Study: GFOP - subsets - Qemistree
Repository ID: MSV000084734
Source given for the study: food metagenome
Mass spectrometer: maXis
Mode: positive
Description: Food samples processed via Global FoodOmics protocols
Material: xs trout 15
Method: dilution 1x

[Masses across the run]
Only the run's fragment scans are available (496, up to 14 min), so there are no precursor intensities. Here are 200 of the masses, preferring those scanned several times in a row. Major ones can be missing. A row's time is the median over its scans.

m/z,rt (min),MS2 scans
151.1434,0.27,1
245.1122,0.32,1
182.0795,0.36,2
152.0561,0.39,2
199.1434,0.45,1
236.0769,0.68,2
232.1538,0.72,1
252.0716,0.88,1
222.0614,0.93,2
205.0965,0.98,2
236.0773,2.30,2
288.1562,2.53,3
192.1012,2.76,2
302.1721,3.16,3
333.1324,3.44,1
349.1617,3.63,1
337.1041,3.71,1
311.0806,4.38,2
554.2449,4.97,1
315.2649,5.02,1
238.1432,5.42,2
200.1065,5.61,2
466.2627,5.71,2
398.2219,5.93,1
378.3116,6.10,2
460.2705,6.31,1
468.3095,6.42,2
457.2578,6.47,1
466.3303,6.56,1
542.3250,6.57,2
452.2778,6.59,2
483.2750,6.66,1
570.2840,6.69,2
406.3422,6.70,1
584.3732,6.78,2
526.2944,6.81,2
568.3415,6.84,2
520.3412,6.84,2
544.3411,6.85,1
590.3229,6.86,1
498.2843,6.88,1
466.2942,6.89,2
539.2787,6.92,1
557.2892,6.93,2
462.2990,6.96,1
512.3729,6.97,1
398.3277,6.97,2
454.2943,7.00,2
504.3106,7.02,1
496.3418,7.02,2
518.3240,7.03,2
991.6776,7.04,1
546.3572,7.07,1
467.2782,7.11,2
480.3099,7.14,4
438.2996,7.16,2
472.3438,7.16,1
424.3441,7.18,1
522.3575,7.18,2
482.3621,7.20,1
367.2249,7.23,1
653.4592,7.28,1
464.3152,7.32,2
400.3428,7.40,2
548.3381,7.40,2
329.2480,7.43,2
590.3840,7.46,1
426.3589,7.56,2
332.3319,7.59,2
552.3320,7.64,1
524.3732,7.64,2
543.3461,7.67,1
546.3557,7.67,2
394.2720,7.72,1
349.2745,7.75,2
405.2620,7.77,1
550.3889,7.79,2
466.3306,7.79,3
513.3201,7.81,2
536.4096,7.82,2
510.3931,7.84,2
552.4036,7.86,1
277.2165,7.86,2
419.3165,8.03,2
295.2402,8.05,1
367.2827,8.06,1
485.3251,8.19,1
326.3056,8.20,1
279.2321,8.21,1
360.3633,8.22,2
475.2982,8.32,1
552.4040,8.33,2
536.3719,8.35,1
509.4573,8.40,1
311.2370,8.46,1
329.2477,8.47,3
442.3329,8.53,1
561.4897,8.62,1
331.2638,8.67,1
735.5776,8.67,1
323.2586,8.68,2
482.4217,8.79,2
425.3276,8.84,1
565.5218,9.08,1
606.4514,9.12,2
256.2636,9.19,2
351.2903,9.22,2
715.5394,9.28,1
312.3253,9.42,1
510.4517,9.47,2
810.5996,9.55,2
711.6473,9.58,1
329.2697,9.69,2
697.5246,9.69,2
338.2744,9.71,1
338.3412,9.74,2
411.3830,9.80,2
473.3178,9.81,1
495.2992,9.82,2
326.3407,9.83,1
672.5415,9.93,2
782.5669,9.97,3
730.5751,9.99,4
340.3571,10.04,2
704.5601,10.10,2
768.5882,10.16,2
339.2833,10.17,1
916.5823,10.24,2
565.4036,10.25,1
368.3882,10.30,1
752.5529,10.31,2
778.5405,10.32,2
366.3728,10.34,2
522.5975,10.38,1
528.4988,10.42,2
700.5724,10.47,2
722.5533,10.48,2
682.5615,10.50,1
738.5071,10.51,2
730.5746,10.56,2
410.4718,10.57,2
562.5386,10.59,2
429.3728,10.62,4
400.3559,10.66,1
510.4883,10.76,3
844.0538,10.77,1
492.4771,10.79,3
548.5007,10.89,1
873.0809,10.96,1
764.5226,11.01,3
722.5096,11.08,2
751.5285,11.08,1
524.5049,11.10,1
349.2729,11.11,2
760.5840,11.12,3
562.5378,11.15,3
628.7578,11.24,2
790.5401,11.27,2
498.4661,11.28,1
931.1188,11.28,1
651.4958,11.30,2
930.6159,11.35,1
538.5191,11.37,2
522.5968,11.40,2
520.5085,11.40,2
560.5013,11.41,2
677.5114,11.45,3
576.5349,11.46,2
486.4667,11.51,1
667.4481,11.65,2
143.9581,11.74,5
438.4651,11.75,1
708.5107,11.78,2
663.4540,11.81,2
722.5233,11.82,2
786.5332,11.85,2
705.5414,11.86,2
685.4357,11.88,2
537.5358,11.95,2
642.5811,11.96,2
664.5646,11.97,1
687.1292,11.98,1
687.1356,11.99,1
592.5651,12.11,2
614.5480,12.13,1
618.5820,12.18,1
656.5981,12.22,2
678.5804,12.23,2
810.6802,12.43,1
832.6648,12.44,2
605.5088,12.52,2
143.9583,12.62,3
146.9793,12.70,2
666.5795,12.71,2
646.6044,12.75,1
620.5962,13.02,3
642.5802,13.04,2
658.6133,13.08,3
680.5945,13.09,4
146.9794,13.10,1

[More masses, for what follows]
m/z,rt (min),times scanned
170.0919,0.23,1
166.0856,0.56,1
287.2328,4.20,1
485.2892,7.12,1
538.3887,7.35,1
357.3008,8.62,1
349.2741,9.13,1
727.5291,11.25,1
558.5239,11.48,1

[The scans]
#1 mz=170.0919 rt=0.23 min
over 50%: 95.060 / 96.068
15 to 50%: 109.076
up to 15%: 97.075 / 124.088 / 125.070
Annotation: [M+H]+ of C7H11N3O2, probably 3-methylhistidine, Cn1cncc1CC(N)C(=O)O. Class: Carboxylic acids and derivatives.
Annotated peaks: m/z 95.060 C5H7N2+ (loss of C2H5NO2); m/z 97.075 C5H9N2+ (loss of C2H3NO2); m/z 109.076 C6H9N2+ (loss of CH3NO2); m/z 125.070 C6H9N2O+ (loss of CH3NO)
Ranked candidates for C7H11N3O2 [M+H]+: 3-methylhistidine, Cn1cncc1CC(N)C(=O)O, p=0.75; 1-Methyl-L-histidine, Cn1cnc(CC(N)C(=O)O)c1, p=0.05; other, p=0.20

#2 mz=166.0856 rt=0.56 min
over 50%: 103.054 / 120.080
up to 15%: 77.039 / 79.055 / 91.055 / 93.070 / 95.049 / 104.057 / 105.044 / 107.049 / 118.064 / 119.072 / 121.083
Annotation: [M+H]+, C9H11NO2, NC(Cc1ccccc1)C(=O)O, Phenylalanine [level 2].
Annotated peaks: m/z 79.055 C6H7+ (loss of C3H5NO2); m/z 91.055 C7H7+ benzyl/tropylium; m/z 93.070 C7H9+ (loss of C2H3NO2); m/z 95.049 C6H7O+ (loss of C3H5NO); m/z 103.054 C8H7+ (loss of CH5NO2); m/z 118.064 C8H8N+ (loss of CH4O2); m/z 120.080 C8H10N+ phenylalanine immonium

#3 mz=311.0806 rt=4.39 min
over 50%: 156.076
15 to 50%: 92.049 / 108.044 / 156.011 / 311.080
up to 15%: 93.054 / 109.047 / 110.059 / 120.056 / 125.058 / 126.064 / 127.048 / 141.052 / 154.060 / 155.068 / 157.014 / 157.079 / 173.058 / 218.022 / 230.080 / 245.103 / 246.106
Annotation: [M+H]+ of C12H14N4O4S, probably Sulfadimethoxine, COc1cc(NS(=O)(=O)c2ccc(N)cc2)nc(OC)n1.
Annotated peaks: m/z 92.049 C6H6N+; m/z 108.044 C6H6NO+; m/z 154.060 C6H8N3O2+; m/z 156.011 C6H6NO2S+; m/z 156.076 C6H10N3O2+; m/z 218.022 C6H8N3O4S+ (loss of C6H7N); m/z 245.103 C12H13N4O2+ (loss of H2O2S); m/z 311.080 precursor
Ranked candidates for C12H14N4O4S [M+H]+: Sulfadimethoxine, COc1cc(NS(=O)(=O)c2ccc(N)cc2)nc(OC)n1, p=0.79; sulphamoprine, COc1cc(OC)nc(NS(=O)(=O)c2ccc(N)cc2)n1, p=0.09; Sulfadoxine, COc1ncnc(NS(=O)(=O)c2ccc(N)cc2)c1OC, p=0.05; other, p=0.07

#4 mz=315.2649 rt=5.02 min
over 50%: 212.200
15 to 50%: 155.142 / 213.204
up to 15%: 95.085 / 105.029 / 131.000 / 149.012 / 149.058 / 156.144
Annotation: [M+H]+ of C17H34N2O3; best candidate, uncertain: 2-[3-(decanoylamino)propyl-dimethylazaniumyl]acetate, CCCCCCCCCC(=O)NCCC[N+](C)(C)CC(=O)[O-].
Annotated peaks: m/z 149.058 C9H9O2+; m/z 155.142 C10H19O+; m/z 212.200 C13H26NO+
Ranked candidates for C17H34N2O3 [M+H]+: 2-[3-(decanoylamino)propyl-dimethylazaniumyl]acetate, CCCCCCCCCC(=O)NCCC[N+](C)(C)CC(=O)[O-], p=0.53; other, p=0.47

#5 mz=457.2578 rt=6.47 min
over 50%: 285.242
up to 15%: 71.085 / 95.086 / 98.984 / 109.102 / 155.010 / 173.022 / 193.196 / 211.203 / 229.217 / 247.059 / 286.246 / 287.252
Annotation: A weak lead: LPG 14:0, C20H41O9P, [M+H]+.
Annotated peaks: m/z 98.984 H4O4P+; m/z 155.010 C3H8O5P+; m/z 173.022 C3H10O6P+; m/z 285.242 C17H33O3+

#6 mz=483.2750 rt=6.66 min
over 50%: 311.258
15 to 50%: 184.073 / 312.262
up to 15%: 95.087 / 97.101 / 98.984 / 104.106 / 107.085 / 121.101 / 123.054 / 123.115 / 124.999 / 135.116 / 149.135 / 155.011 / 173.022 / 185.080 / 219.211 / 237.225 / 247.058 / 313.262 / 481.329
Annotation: A weak lead: LPG 16:1, C22H43O9P, [M+H]+.
Annotated peaks: m/z 98.984 H4O4P+; m/z 135.116 C10H15+; m/z 155.011 C3H8O5P+; m/z 173.022 C3H10O6P+; m/z 311.258 C19H35O3+

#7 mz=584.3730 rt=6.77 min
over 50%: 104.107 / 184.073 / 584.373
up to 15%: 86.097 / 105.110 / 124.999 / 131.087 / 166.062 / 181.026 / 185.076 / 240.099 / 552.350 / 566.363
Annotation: Lipid: LPC 23:5 (C31H54NO7P, [M+H]+).
Annotated peaks: m/z 86.097 C5H12N+; m/z 104.107 C5H14NO+; m/z 124.999 C2H6O4P+; m/z 184.073 C5H15NO4P+; m/z 584.373 precursor

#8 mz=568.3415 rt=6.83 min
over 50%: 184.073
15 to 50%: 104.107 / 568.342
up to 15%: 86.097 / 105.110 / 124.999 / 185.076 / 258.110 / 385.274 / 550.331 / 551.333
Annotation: Level 3: LPC 22:6 | C30H50NO7P | [M+H]+.
Annotated peaks: m/z 104.107 C5H14NO+; m/z 124.999 C2H6O4P+; m/z 184.073 C5H15NO4P+; m/z 550.331 C30H49NO6P+ (loss of H2O); m/z 568.342 precursor

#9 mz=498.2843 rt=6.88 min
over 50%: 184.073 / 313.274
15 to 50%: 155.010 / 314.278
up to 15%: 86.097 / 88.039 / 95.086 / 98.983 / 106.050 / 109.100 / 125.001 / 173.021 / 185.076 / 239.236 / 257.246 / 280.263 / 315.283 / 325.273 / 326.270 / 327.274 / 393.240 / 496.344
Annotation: A weak lead: LPS 16:0, C22H44NO9P, [M+H]+.
Annotated peaks: m/z 88.039 C3H6NO2+; m/z 98.983 H4O4P+; m/z 155.010 C3H8O5P+; m/z 173.021 C3H10O6P+; m/z 184.073 C5H15NO4P+; m/z 313.274 C19H37O3+; m/z 326.270 C19H36NO3+

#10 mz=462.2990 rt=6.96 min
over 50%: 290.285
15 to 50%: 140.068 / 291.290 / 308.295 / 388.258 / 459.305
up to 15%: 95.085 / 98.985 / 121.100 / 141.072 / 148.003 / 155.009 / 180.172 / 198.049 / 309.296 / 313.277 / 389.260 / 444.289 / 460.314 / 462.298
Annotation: Probably LPE O-18:3, C23H44NO6P, as [M+H]+.
Annotated peaks: m/z 95.085 C7H11+; m/z 98.985 H4O4P+; m/z 121.100 C9H13+; m/z 155.009 C3H8O5P+; m/z 290.285 C20H36N+; m/z 308.295 C20H38NO+; m/z 388.258 C20H39NO4P+ (loss of C3H6O2); m/z 444.289 C23H43NO5P+ (loss of H2O); m/z 462.298 precursor

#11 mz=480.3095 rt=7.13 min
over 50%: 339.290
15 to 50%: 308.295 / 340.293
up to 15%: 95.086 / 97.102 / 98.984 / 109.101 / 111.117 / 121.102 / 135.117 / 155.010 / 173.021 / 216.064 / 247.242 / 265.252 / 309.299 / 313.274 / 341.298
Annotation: LPE 18:1, C23H46NO7P, [M+H]+; lysophosphatidylethanolamine by its class-specific fragments.
Annotated peaks: m/z 155.010 C3H8O5P+; m/z 308.295 C20H38NO+; m/z 313.274 C19H37O3+; m/z 339.290 C21H39O3+

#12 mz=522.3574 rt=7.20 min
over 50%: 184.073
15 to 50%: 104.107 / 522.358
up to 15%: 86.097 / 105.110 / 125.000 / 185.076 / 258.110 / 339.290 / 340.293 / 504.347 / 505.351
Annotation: lysophosphatidylcholine; LPC 18:1; C26H52NO7P; [M+H]+.
Annotated peaks: m/z 104.107 C5H14NO+; m/z 125.000 C2H6O4P+; m/z 184.073 C5H15NO4P+; m/z 339.290 C21H39O3+; m/z 504.347 C26H51NO6P+ (loss of H2O); m/z 522.358 precursor

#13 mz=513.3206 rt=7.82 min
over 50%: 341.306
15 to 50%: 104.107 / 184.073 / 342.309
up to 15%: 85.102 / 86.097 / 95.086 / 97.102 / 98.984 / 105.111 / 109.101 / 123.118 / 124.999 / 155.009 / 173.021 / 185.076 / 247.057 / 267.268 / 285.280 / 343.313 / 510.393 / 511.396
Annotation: Probably LPG 18:0, C24H49O9P, as [M+H]+.
Annotated peaks: m/z 98.984 H4O4P+; m/z 124.999 C2H6O4P+; m/z 155.009 C3H8O5P+; m/z 173.021 C3H10O6P+; m/z 341.306 C21H41O3+

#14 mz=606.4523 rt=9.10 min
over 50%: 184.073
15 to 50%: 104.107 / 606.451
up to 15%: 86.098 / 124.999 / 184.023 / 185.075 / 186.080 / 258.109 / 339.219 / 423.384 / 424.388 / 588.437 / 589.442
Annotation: Lipid: LPC 24:1 (C32H64NO7P, [M+H]+).
Annotated peaks: m/z 104.107 C5H14NO+; m/z 124.999 C2H6O4P+; m/z 184.073 C5H15NO4P+; m/z 258.109 C8H21NO6P+; m/z 588.437 C32H63NO6P+ (loss of H2O); m/z 606.451 precursor

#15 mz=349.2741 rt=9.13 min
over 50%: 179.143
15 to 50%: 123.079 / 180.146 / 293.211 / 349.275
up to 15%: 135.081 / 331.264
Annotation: [M+H]+ of C22H36O3; a weak lead is 12,15-Epoxy-13,14-dimethyleicosa-10,12,14-trienoic acid, CCCCCc1oc(C=CCCCCCCCCC(=O)O)c(C)c1C or something close to it.
Annotated peaks: m/z 179.143 C12H19O+; m/z 293.211 C18H29O3+ (loss of C4H8); m/z 331.264 C22H35O2+ (loss of H2O); m/z 349.275 precursor
Ranked candidates for C22H36O3 [M+H]+: 12,15-Epoxy-13,14-dimethyleicosa-10,12,14-trienoic acid, CCCCCc1oc(C=CCCCCCCCCC(=O)O)c(C)c1C, p=0.31; 10-(4-octylfuran-3-yl)dec-8-enoic acid, CCCCCCCCc1cocc1CC=CCCCCCCC(=O)O, p=0.04; other, p=0.65

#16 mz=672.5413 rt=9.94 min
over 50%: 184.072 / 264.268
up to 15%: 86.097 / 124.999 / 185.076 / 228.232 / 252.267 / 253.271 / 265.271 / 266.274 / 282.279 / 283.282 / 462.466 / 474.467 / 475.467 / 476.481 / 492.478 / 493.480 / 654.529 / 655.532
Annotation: HexCer 18:1;O2/14:0, C38H73NO8, [M+H]+; hexosylceramide by its class-specific fragments.
Annotated peaks: m/z 252.267 C17H34N+; m/z 264.268 C18H34N+; m/z 282.279 C18H36NO+; m/z 492.478 C32H62NO2+

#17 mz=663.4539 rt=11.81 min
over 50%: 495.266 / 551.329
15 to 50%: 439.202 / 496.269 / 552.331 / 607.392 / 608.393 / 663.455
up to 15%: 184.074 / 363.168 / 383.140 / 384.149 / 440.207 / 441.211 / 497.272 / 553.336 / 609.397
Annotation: C42H63O4P, seen as [M+H]+. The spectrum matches Tris(2,4-di-tert-butylphenyl)phosphate, O(c1ccc(C(C)(C)C)cc1C(C)(C)C)P(=O)(Oc1ccc(C(C)(C)C)cc1C(C)(C)C)Oc1ccc(C(C)(C)C)cc1C(C)(C)C (MSI level 2).
Annotated peaks: m/z 383.140 C22H24O4P+; m/z 439.202 C26H32O4P+; m/z 495.266 C30H40O4P+; m/z 551.329 C34H48O4P+; m/z 607.392 C38H56O4P+ (loss of C4H8); m/z 663.455 precursor

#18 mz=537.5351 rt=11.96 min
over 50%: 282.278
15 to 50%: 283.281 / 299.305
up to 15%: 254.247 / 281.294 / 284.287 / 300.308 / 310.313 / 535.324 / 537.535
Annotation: [M+H]+ of C34H68N2O2; a weak lead is N-[2-(hexadecanoylamino)ethyl]hexadecanamide, CCCCCCCCCCCCCCCC(=O)NCCNC(=O)CCCCCCCCCCCCCCC or something close to it.
Annotated peaks: m/z 281.294 C18H37N2+; m/z 282.278 C18H36NO+; m/z 299.305 C18H39N2O+; m/z 537.535 precursor

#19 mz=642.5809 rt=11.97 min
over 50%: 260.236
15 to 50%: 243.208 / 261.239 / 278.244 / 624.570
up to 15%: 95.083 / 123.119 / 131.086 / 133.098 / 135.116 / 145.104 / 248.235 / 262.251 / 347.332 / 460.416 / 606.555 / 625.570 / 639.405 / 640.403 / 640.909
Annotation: A weak lead: Cer 42:5;O2, C42H75NO3, [M+H]+.
Annotated peaks: m/z 131.086 C10H11+; m/z 135.116 C10H15+; m/z 248.235 C17H30N+; m/z 260.236 C18H30N+; m/z 262.251 C18H32N+; m/z 347.332 C24H43O+; m/z 460.416 C30H54NO2+; m/z 606.555 C42H72NO+ (loss of 2 H2O); m/z 624.570 C42H74NO2+ (loss of H2O)

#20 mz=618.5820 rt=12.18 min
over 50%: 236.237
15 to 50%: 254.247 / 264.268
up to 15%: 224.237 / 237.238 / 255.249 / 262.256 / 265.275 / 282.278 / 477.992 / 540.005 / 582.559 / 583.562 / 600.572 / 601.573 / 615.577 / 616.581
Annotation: Level 3: Cer 40:3;O2 | C40H75NO3 | [M+H]+.
Annotated peaks: m/z 224.237 C15H30N+; m/z 236.237 C16H30N+; m/z 254.247 C16H32NO+; m/z 264.268 C18H34N+; m/z 282.278 C18H36NO+; m/z 600.572 C40H74NO2+ (loss of H2O)

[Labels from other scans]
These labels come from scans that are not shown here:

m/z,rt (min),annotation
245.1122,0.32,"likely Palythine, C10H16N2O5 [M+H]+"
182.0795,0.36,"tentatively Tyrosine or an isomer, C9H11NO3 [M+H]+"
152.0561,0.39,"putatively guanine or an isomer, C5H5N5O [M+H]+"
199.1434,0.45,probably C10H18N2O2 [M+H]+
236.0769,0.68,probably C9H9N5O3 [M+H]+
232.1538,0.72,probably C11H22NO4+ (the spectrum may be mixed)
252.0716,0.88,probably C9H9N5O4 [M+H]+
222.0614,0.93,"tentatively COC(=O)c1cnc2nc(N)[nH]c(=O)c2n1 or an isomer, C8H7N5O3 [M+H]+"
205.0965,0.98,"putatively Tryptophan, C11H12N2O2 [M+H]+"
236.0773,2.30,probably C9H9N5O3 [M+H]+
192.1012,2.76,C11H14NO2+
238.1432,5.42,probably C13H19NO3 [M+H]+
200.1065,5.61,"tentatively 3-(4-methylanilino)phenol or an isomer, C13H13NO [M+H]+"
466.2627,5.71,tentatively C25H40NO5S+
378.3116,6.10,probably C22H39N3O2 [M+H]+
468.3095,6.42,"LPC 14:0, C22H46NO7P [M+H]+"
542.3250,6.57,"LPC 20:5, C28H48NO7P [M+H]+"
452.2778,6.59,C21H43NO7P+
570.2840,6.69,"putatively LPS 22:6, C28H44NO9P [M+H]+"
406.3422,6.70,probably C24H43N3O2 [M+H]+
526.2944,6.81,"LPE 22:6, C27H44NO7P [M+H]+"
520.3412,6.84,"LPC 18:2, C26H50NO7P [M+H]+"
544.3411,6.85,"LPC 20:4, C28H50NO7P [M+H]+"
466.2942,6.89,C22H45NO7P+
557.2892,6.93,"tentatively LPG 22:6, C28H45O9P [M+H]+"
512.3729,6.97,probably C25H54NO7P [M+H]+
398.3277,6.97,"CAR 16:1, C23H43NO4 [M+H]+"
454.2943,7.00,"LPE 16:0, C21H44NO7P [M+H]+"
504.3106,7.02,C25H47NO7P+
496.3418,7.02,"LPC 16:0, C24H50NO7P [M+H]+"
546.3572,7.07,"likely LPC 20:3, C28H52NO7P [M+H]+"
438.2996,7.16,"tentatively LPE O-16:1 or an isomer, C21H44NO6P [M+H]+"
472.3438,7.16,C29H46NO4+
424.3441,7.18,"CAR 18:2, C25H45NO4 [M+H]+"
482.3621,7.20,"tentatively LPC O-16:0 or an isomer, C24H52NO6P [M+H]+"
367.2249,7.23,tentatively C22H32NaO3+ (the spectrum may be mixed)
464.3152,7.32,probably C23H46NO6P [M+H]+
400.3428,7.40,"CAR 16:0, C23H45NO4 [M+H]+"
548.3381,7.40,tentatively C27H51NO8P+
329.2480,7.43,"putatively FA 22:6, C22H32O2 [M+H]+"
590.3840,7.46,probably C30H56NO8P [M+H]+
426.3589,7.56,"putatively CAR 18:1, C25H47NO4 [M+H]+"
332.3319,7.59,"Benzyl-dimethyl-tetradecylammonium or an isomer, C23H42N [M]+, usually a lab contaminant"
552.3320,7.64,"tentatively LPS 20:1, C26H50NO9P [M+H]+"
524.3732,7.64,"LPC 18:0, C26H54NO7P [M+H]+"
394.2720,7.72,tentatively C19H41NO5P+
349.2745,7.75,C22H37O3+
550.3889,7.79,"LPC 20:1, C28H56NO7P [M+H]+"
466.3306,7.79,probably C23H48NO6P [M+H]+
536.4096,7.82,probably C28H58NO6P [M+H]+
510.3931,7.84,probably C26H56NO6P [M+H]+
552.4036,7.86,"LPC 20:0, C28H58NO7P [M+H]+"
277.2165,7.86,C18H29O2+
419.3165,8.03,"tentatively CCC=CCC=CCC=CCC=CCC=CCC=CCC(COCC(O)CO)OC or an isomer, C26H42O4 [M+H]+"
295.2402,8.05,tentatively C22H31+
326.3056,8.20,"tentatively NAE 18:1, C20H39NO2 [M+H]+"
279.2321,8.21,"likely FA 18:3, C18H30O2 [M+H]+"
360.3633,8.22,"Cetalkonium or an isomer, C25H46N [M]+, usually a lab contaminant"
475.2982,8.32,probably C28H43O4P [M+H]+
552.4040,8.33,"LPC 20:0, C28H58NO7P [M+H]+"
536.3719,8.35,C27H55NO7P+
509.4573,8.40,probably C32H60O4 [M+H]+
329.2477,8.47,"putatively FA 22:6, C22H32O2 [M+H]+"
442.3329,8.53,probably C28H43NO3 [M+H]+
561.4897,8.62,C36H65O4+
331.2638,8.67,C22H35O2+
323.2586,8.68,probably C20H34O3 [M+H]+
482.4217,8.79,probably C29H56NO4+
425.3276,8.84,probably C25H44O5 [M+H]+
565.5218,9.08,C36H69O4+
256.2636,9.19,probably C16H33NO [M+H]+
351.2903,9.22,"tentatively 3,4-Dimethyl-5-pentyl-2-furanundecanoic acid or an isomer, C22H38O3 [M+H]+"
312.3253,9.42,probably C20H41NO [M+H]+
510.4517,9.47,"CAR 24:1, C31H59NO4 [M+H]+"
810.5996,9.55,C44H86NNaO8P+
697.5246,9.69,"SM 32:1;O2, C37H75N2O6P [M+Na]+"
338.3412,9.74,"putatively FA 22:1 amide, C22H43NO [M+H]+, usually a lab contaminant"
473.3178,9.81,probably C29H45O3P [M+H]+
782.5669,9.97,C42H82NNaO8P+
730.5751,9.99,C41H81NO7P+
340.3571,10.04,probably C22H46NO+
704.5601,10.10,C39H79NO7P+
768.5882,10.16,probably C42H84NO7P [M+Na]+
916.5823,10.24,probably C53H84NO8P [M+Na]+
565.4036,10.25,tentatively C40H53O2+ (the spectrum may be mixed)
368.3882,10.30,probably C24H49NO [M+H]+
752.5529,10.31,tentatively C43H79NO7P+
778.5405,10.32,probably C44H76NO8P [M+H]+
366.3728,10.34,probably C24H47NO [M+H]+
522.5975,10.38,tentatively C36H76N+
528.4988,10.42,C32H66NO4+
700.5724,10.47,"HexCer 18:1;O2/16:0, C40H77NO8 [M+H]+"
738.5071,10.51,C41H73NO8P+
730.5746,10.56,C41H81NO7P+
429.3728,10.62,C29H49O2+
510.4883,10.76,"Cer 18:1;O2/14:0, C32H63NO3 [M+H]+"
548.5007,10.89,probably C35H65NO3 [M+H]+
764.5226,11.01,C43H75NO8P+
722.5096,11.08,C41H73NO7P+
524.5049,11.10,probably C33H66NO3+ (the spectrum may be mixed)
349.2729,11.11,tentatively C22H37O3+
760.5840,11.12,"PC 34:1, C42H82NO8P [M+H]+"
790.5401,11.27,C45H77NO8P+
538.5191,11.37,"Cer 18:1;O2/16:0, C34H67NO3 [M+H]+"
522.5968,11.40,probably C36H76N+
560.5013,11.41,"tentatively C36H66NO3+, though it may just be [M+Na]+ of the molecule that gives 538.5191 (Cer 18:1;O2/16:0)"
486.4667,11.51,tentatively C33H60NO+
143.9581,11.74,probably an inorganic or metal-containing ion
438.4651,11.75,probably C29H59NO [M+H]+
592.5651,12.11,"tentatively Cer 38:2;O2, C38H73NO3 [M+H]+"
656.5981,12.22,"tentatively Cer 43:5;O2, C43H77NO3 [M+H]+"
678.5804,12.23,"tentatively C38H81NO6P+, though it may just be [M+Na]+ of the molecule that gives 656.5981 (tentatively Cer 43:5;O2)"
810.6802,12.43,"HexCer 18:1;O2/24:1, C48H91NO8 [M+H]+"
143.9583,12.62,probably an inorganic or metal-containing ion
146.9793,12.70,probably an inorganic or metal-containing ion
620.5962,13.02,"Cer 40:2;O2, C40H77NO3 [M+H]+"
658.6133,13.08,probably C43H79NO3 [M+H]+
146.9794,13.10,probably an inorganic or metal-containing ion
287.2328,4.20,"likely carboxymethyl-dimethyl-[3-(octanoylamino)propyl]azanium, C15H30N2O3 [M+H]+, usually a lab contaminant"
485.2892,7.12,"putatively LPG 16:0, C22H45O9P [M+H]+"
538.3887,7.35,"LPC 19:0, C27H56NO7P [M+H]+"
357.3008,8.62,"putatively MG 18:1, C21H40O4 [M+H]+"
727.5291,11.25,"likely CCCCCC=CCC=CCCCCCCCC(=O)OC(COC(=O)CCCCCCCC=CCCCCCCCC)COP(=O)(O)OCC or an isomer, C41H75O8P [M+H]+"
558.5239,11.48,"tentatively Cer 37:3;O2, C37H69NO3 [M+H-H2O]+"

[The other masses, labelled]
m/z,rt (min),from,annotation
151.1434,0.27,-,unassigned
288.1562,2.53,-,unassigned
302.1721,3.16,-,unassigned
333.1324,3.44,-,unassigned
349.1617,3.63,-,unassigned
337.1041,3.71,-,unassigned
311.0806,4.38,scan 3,"likely Sulfadimethoxine, C12H14N4O4S [M+H]+, often an added standard"
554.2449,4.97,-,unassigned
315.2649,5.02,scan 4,"tentatively 2-[3-(decanoylamino)propyl-dimethylazaniumyl]acetate, C17H34N2O3 [M+H]+, usually a lab contaminant"
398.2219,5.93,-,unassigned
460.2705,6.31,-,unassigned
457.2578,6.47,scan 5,"tentatively LPG 14:0, C20H41O9P [M+H]+"
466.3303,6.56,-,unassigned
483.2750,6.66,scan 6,"tentatively LPG 16:1, C22H43O9P [M+H]+"
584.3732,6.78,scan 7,"LPC 23:5, C31H54NO7P [M+H]+"
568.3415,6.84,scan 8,"LPC 22:6, C30H50NO7P [M+H]+"
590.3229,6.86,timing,probably [M+Na]+ of the molecule that gives 568.3415 (LPC 22:6)
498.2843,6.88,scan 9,"tentatively LPS 16:0, C22H44NO9P [M+H]+"
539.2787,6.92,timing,probably [M+H-H2O]+ of the molecule that gives 557.2892 (tentatively LPG 22:6)
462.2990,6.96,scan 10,"likely LPE O-18:3, C23H44NO6P [M+H]+"
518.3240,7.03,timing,probably [M+Na]+ of the molecule that gives 496.3418 (LPC 16:0)
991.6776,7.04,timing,probably [2M+H]+ of the molecule that gives 496.3418 (LPC 16:0)
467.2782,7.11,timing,probably [M+H-H2O]+ of the molecule that gives 485.2892 (putatively LPG 16:0)
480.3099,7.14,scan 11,"LPE 18:1, C23H46NO7P [M+H]+"
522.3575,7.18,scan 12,"LPC 18:1, C26H52NO7P [M+H]+"
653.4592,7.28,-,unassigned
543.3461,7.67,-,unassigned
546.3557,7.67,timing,probably [M+Na]+ of the molecule that gives 524.3732 (LPC 18:0)
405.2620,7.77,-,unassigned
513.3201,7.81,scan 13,"likely LPG 18:0, C24H49O9P [M+H]+"
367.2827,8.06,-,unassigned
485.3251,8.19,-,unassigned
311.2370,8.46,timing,probably [M+H-H2O]+ of the molecule that gives 329.2477 (putatively FA 22:6)
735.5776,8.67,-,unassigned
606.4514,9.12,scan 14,"LPC 24:1, C32H64NO7P [M+H]+"
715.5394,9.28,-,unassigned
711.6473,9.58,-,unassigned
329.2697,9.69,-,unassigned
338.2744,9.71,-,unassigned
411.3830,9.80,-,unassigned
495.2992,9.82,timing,probably [M+Na]+ of the molecule that gives 473.3178 (C29H45O3P)
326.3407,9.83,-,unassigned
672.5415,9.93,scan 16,"HexCer 18:1;O2/14:0, C38H73NO8 [M+H]+"
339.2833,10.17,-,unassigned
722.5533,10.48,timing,probably [M+Na]+ of the molecule that gives 700.5724 (HexCer 18:1;O2/16:0)
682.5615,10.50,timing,probably [M+H-H2O]+ of the molecule that gives 700.5724 (HexCer 18:1;O2/16:0)
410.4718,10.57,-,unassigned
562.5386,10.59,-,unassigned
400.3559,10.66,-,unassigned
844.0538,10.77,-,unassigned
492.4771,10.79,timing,probably [M+H-H2O]+ of the molecule that gives 510.4883 (Cer 18:1;O2/14:0)
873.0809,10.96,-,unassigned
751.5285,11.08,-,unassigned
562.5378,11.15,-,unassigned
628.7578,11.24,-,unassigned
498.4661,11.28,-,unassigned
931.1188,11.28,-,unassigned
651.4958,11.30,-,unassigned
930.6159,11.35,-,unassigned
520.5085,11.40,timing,probably [M+H-H2O]+ of the molecule that gives 538.5191 (Cer 18:1;O2/16:0)
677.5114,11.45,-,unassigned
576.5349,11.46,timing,probably [M+H]+ of the molecule that gives 558.5239 (tentatively Cer 37:3;O2)
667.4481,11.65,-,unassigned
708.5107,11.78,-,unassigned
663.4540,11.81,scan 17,"putatively Tris(2,4-di-tert-butylphenyl)phosphate, C42H63O4P [M+H]+, usually a lab contaminant"
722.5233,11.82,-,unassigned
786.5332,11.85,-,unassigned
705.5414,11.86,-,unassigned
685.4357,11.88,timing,"probably [M+Na]+ of the molecule that gives 663.4540 (putatively Tris(2,4-di-tert-butylphenyl)phosphate), usually a lab contaminant"
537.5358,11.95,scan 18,"tentatively N-[2-(hexadecanoylamino)ethyl]hexadecanamide or an isomer, C34H68N2O2 [M+H]+, usually a lab contaminant"
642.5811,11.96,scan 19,"tentatively Cer 42:5;O2, C42H75NO3 [M+H]+"
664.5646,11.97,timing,probably [M+Na]+ of the molecule that gives 642.5811 (tentatively Cer 42:5;O2)
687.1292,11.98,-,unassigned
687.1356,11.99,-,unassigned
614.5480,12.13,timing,probably [M+Na]+ of the molecule that gives 592.5651 (tentatively Cer 38:2;O2)
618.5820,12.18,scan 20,"Cer 40:3;O2, C40H75NO3 [M+H]+"
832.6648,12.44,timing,probably [M+Na]+ of the molecule that gives 810.6802 (HexCer 18:1;O2/24:1)
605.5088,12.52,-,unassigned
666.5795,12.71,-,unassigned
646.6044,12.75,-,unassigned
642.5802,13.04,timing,probably [M+Na]+ of the molecule that gives 620.5962 (Cer 40:2;O2)
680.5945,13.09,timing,probably [M+Na]+ of the molecule that gives 658.6133 (C43H79NO3)
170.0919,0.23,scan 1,"likely 3-methylhistidine, C7H11N3O2 [M+H]+"
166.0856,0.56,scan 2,"putatively Phenylalanine, C9H11NO2 [M+H]+"
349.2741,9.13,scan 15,"tentatively 12,15-Epoxy-13,14-dimethyleicosa-10,12,14-trienoic acid or an isomer, C22H36O3 [M+H]+"

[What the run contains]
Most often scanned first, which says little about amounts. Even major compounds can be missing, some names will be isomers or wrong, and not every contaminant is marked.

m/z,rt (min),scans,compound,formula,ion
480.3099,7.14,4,LPE 18:1,C23H46NO7P,[M+H]+
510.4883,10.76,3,Cer 18:1;O2/14:0,C32H63NO3,[M+H]+
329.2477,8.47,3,putatively FA 22:6,C22H32O2,[M+H]+
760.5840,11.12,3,PC 34:1,C42H82NO8P,[M+H]+
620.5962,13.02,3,Cer 40:2;O2,C40H77NO3,[M+H]+
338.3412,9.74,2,"putatively FA 22:1 amide, usually a lab contaminant",C22H43NO,[M+H]+
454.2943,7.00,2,LPE 16:0,C21H44NO7P,[M+H]+
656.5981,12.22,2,tentatively Cer 43:5;O2,C43H77NO3,[M+H]+
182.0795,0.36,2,tentatively Tyrosine or an isomer,C9H11NO3,[M+H]+
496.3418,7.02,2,LPC 16:0,C24H50NO7P,[M+H]+
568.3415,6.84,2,LPC 22:6,C30H50NO7P,[M+H]+
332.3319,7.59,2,"Benzyl-dimethyl-tetradecylammonium or an isomer, usually a lab contaminant",C23H42N,[M]+
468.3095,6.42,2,LPC 14:0,C22H46NO7P,[M+H]+
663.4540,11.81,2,"putatively Tris(2,4-di-tert-butylphenyl)phosphate, usually a lab contaminant",C42H63O4P,[M+H]+
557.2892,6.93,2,tentatively LPG 22:6,C28H45O9P,[M+H]+
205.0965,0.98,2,putatively Tryptophan,C11H12N2O2,[M+H]+
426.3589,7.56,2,putatively CAR 18:1,C25H47NO4,[M+H]+
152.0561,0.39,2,putatively guanine or an isomer,C5H5N5O,[M+H]+
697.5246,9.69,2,SM 32:1;O2,C37H75N2O6P,[M+Na]+
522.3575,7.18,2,LPC 18:1,C26H52NO7P,[M+H]+
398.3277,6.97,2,CAR 16:1,C23H43NO4,[M+H]+
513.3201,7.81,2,likely LPG 18:0,C24H49O9P,[M+H]+
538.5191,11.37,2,Cer 18:1;O2/16:0,C34H67NO3,[M+H]+
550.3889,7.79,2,LPC 20:1,C28H56NO7P,[M+H]+
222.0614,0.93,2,tentatively COC(=O)c1cnc2nc(N)[nH]c(=O)c2n1 or an isomer,C8H7N5O3,[M+H]+
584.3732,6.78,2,LPC 23:5,C31H54NO7P,[M+H]+
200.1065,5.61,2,tentatively 3-(4-methylanilino)phenol or an isomer,C13H13NO,[M+H]+
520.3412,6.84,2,LPC 18:2,C26H50NO7P,[M+H]+
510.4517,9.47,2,CAR 24:1,C31H59NO4,[M+H]+
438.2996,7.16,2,tentatively LPE O-16:1 or an isomer,C21H44NO6P,[M+H]+
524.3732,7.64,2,LPC 18:0,C26H54NO7P,[M+H]+
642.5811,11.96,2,tentatively Cer 42:5;O2,C42H75NO3,[M+H]+
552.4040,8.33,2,LPC 20:0,C28H58NO7P,[M+H]+
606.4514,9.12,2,LPC 24:1,C32H64NO7P,[M+H]+
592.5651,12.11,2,tentatively Cer 38:2;O2,C38H73NO3,[M+H]+
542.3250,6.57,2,LPC 20:5,C28H48NO7P,[M+H]+
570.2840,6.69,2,putatively LPS 22:6,C28H44NO9P,[M+H]+
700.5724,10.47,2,HexCer 18:1;O2/16:0,C40H77NO8,[M+H]+
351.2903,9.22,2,"tentatively 3,4-Dimethyl-5-pentyl-2-furanundecanoic acid or an isomer",C22H38O3,[M+H]+
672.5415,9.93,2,HexCer 18:1;O2/14:0,C38H73NO8,[M+H]+
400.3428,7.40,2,CAR 16:0,C23H45NO4,[M+H]+
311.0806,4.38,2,"likely Sulfadimethoxine, often an added standard",C12H14N4O4S,[M+H]+
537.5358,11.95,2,"tentatively N-[2-(hexadecanoylamino)ethyl]hexadecanamide or an isomer, usually a lab contaminant",C34H68N2O2,[M+H]+
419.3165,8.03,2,tentatively CCC=CCC=CCC=CCC=CCC=CCC=CCC(COCC(O)CO)OC or an isomer,C26H42O4,[M+H]+
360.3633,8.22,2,"Cetalkonium or an isomer, usually a lab contaminant",C25H46N,[M]+
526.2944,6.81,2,LPE 22:6,C27H44NO7P,[M+H]+
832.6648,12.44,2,HexCer 18:1;O2/24:1,C48H91NO8,probably [M+Na]+
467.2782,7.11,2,putatively LPG 16:0,C22H45O9P,probably [M+H-H2O]+
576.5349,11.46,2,tentatively Cer 37:3;O2,C37H69NO3,probably [M+H]+
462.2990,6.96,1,likely LPE O-18:3,C23H44NO6P,[M+H]+
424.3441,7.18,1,CAR 18:2,C25H45NO4,[M+H]+
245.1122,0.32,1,likely Palythine,C10H16N2O5,[M+H]+
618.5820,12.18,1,Cer 40:3;O2,C40H75NO3,[M+H]+
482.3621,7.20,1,tentatively LPC O-16:0 or an isomer,C24H52NO6P,[M+H]+
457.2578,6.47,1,tentatively LPG 14:0,C20H41O9P,[M+H]+
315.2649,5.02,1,"tentatively 2-[3-(decanoylamino)propyl-dimethylazaniumyl]acetate, usually a lab contaminant",C17H34N2O3,[M+H]+
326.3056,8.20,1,tentatively NAE 18:1,C20H39NO2,[M+H]+
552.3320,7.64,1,tentatively LPS 20:1,C26H50NO9P,[M+H]+
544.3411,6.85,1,LPC 20:4,C28H50NO7P,[M+H]+
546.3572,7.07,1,likely LPC 20:3,C28H52NO7P,[M+H]+
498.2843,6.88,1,tentatively LPS 16:0,C22H44NO9P,[M+H]+
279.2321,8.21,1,likely FA 18:3,C18H30O2,[M+H]+
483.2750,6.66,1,tentatively LPG 16:1,C22H43O9P,[M+H]+
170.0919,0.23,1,likely 3-methylhistidine,C7H11N3O2,[M+H]+
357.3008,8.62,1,putatively MG 18:1,C21H40O4,[M+H]+
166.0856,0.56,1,putatively Phenylalanine,C9H11NO2,[M+H]+
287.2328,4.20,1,"likely carboxymethyl-dimethyl-[3-(octanoylamino)propyl]azanium, usually a lab contaminant",C15H30N2O3,[M+H]+
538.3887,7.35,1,LPC 19:0,C27H56NO7P,[M+H]+
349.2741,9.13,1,"tentatively 12,15-Epoxy-13,14-dimethyleicosa-10,12,14-trienoic acid or an isomer",C22H36O3,[M+H]+
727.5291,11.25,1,likely CCCCCC=CCC=CCCCCCCCC(=O)OC(COC(=O)CCCCCCCC=CCCCCCCCC)COP(=O)(O)OCC or an isomer,C41H75O8P,[M+H]+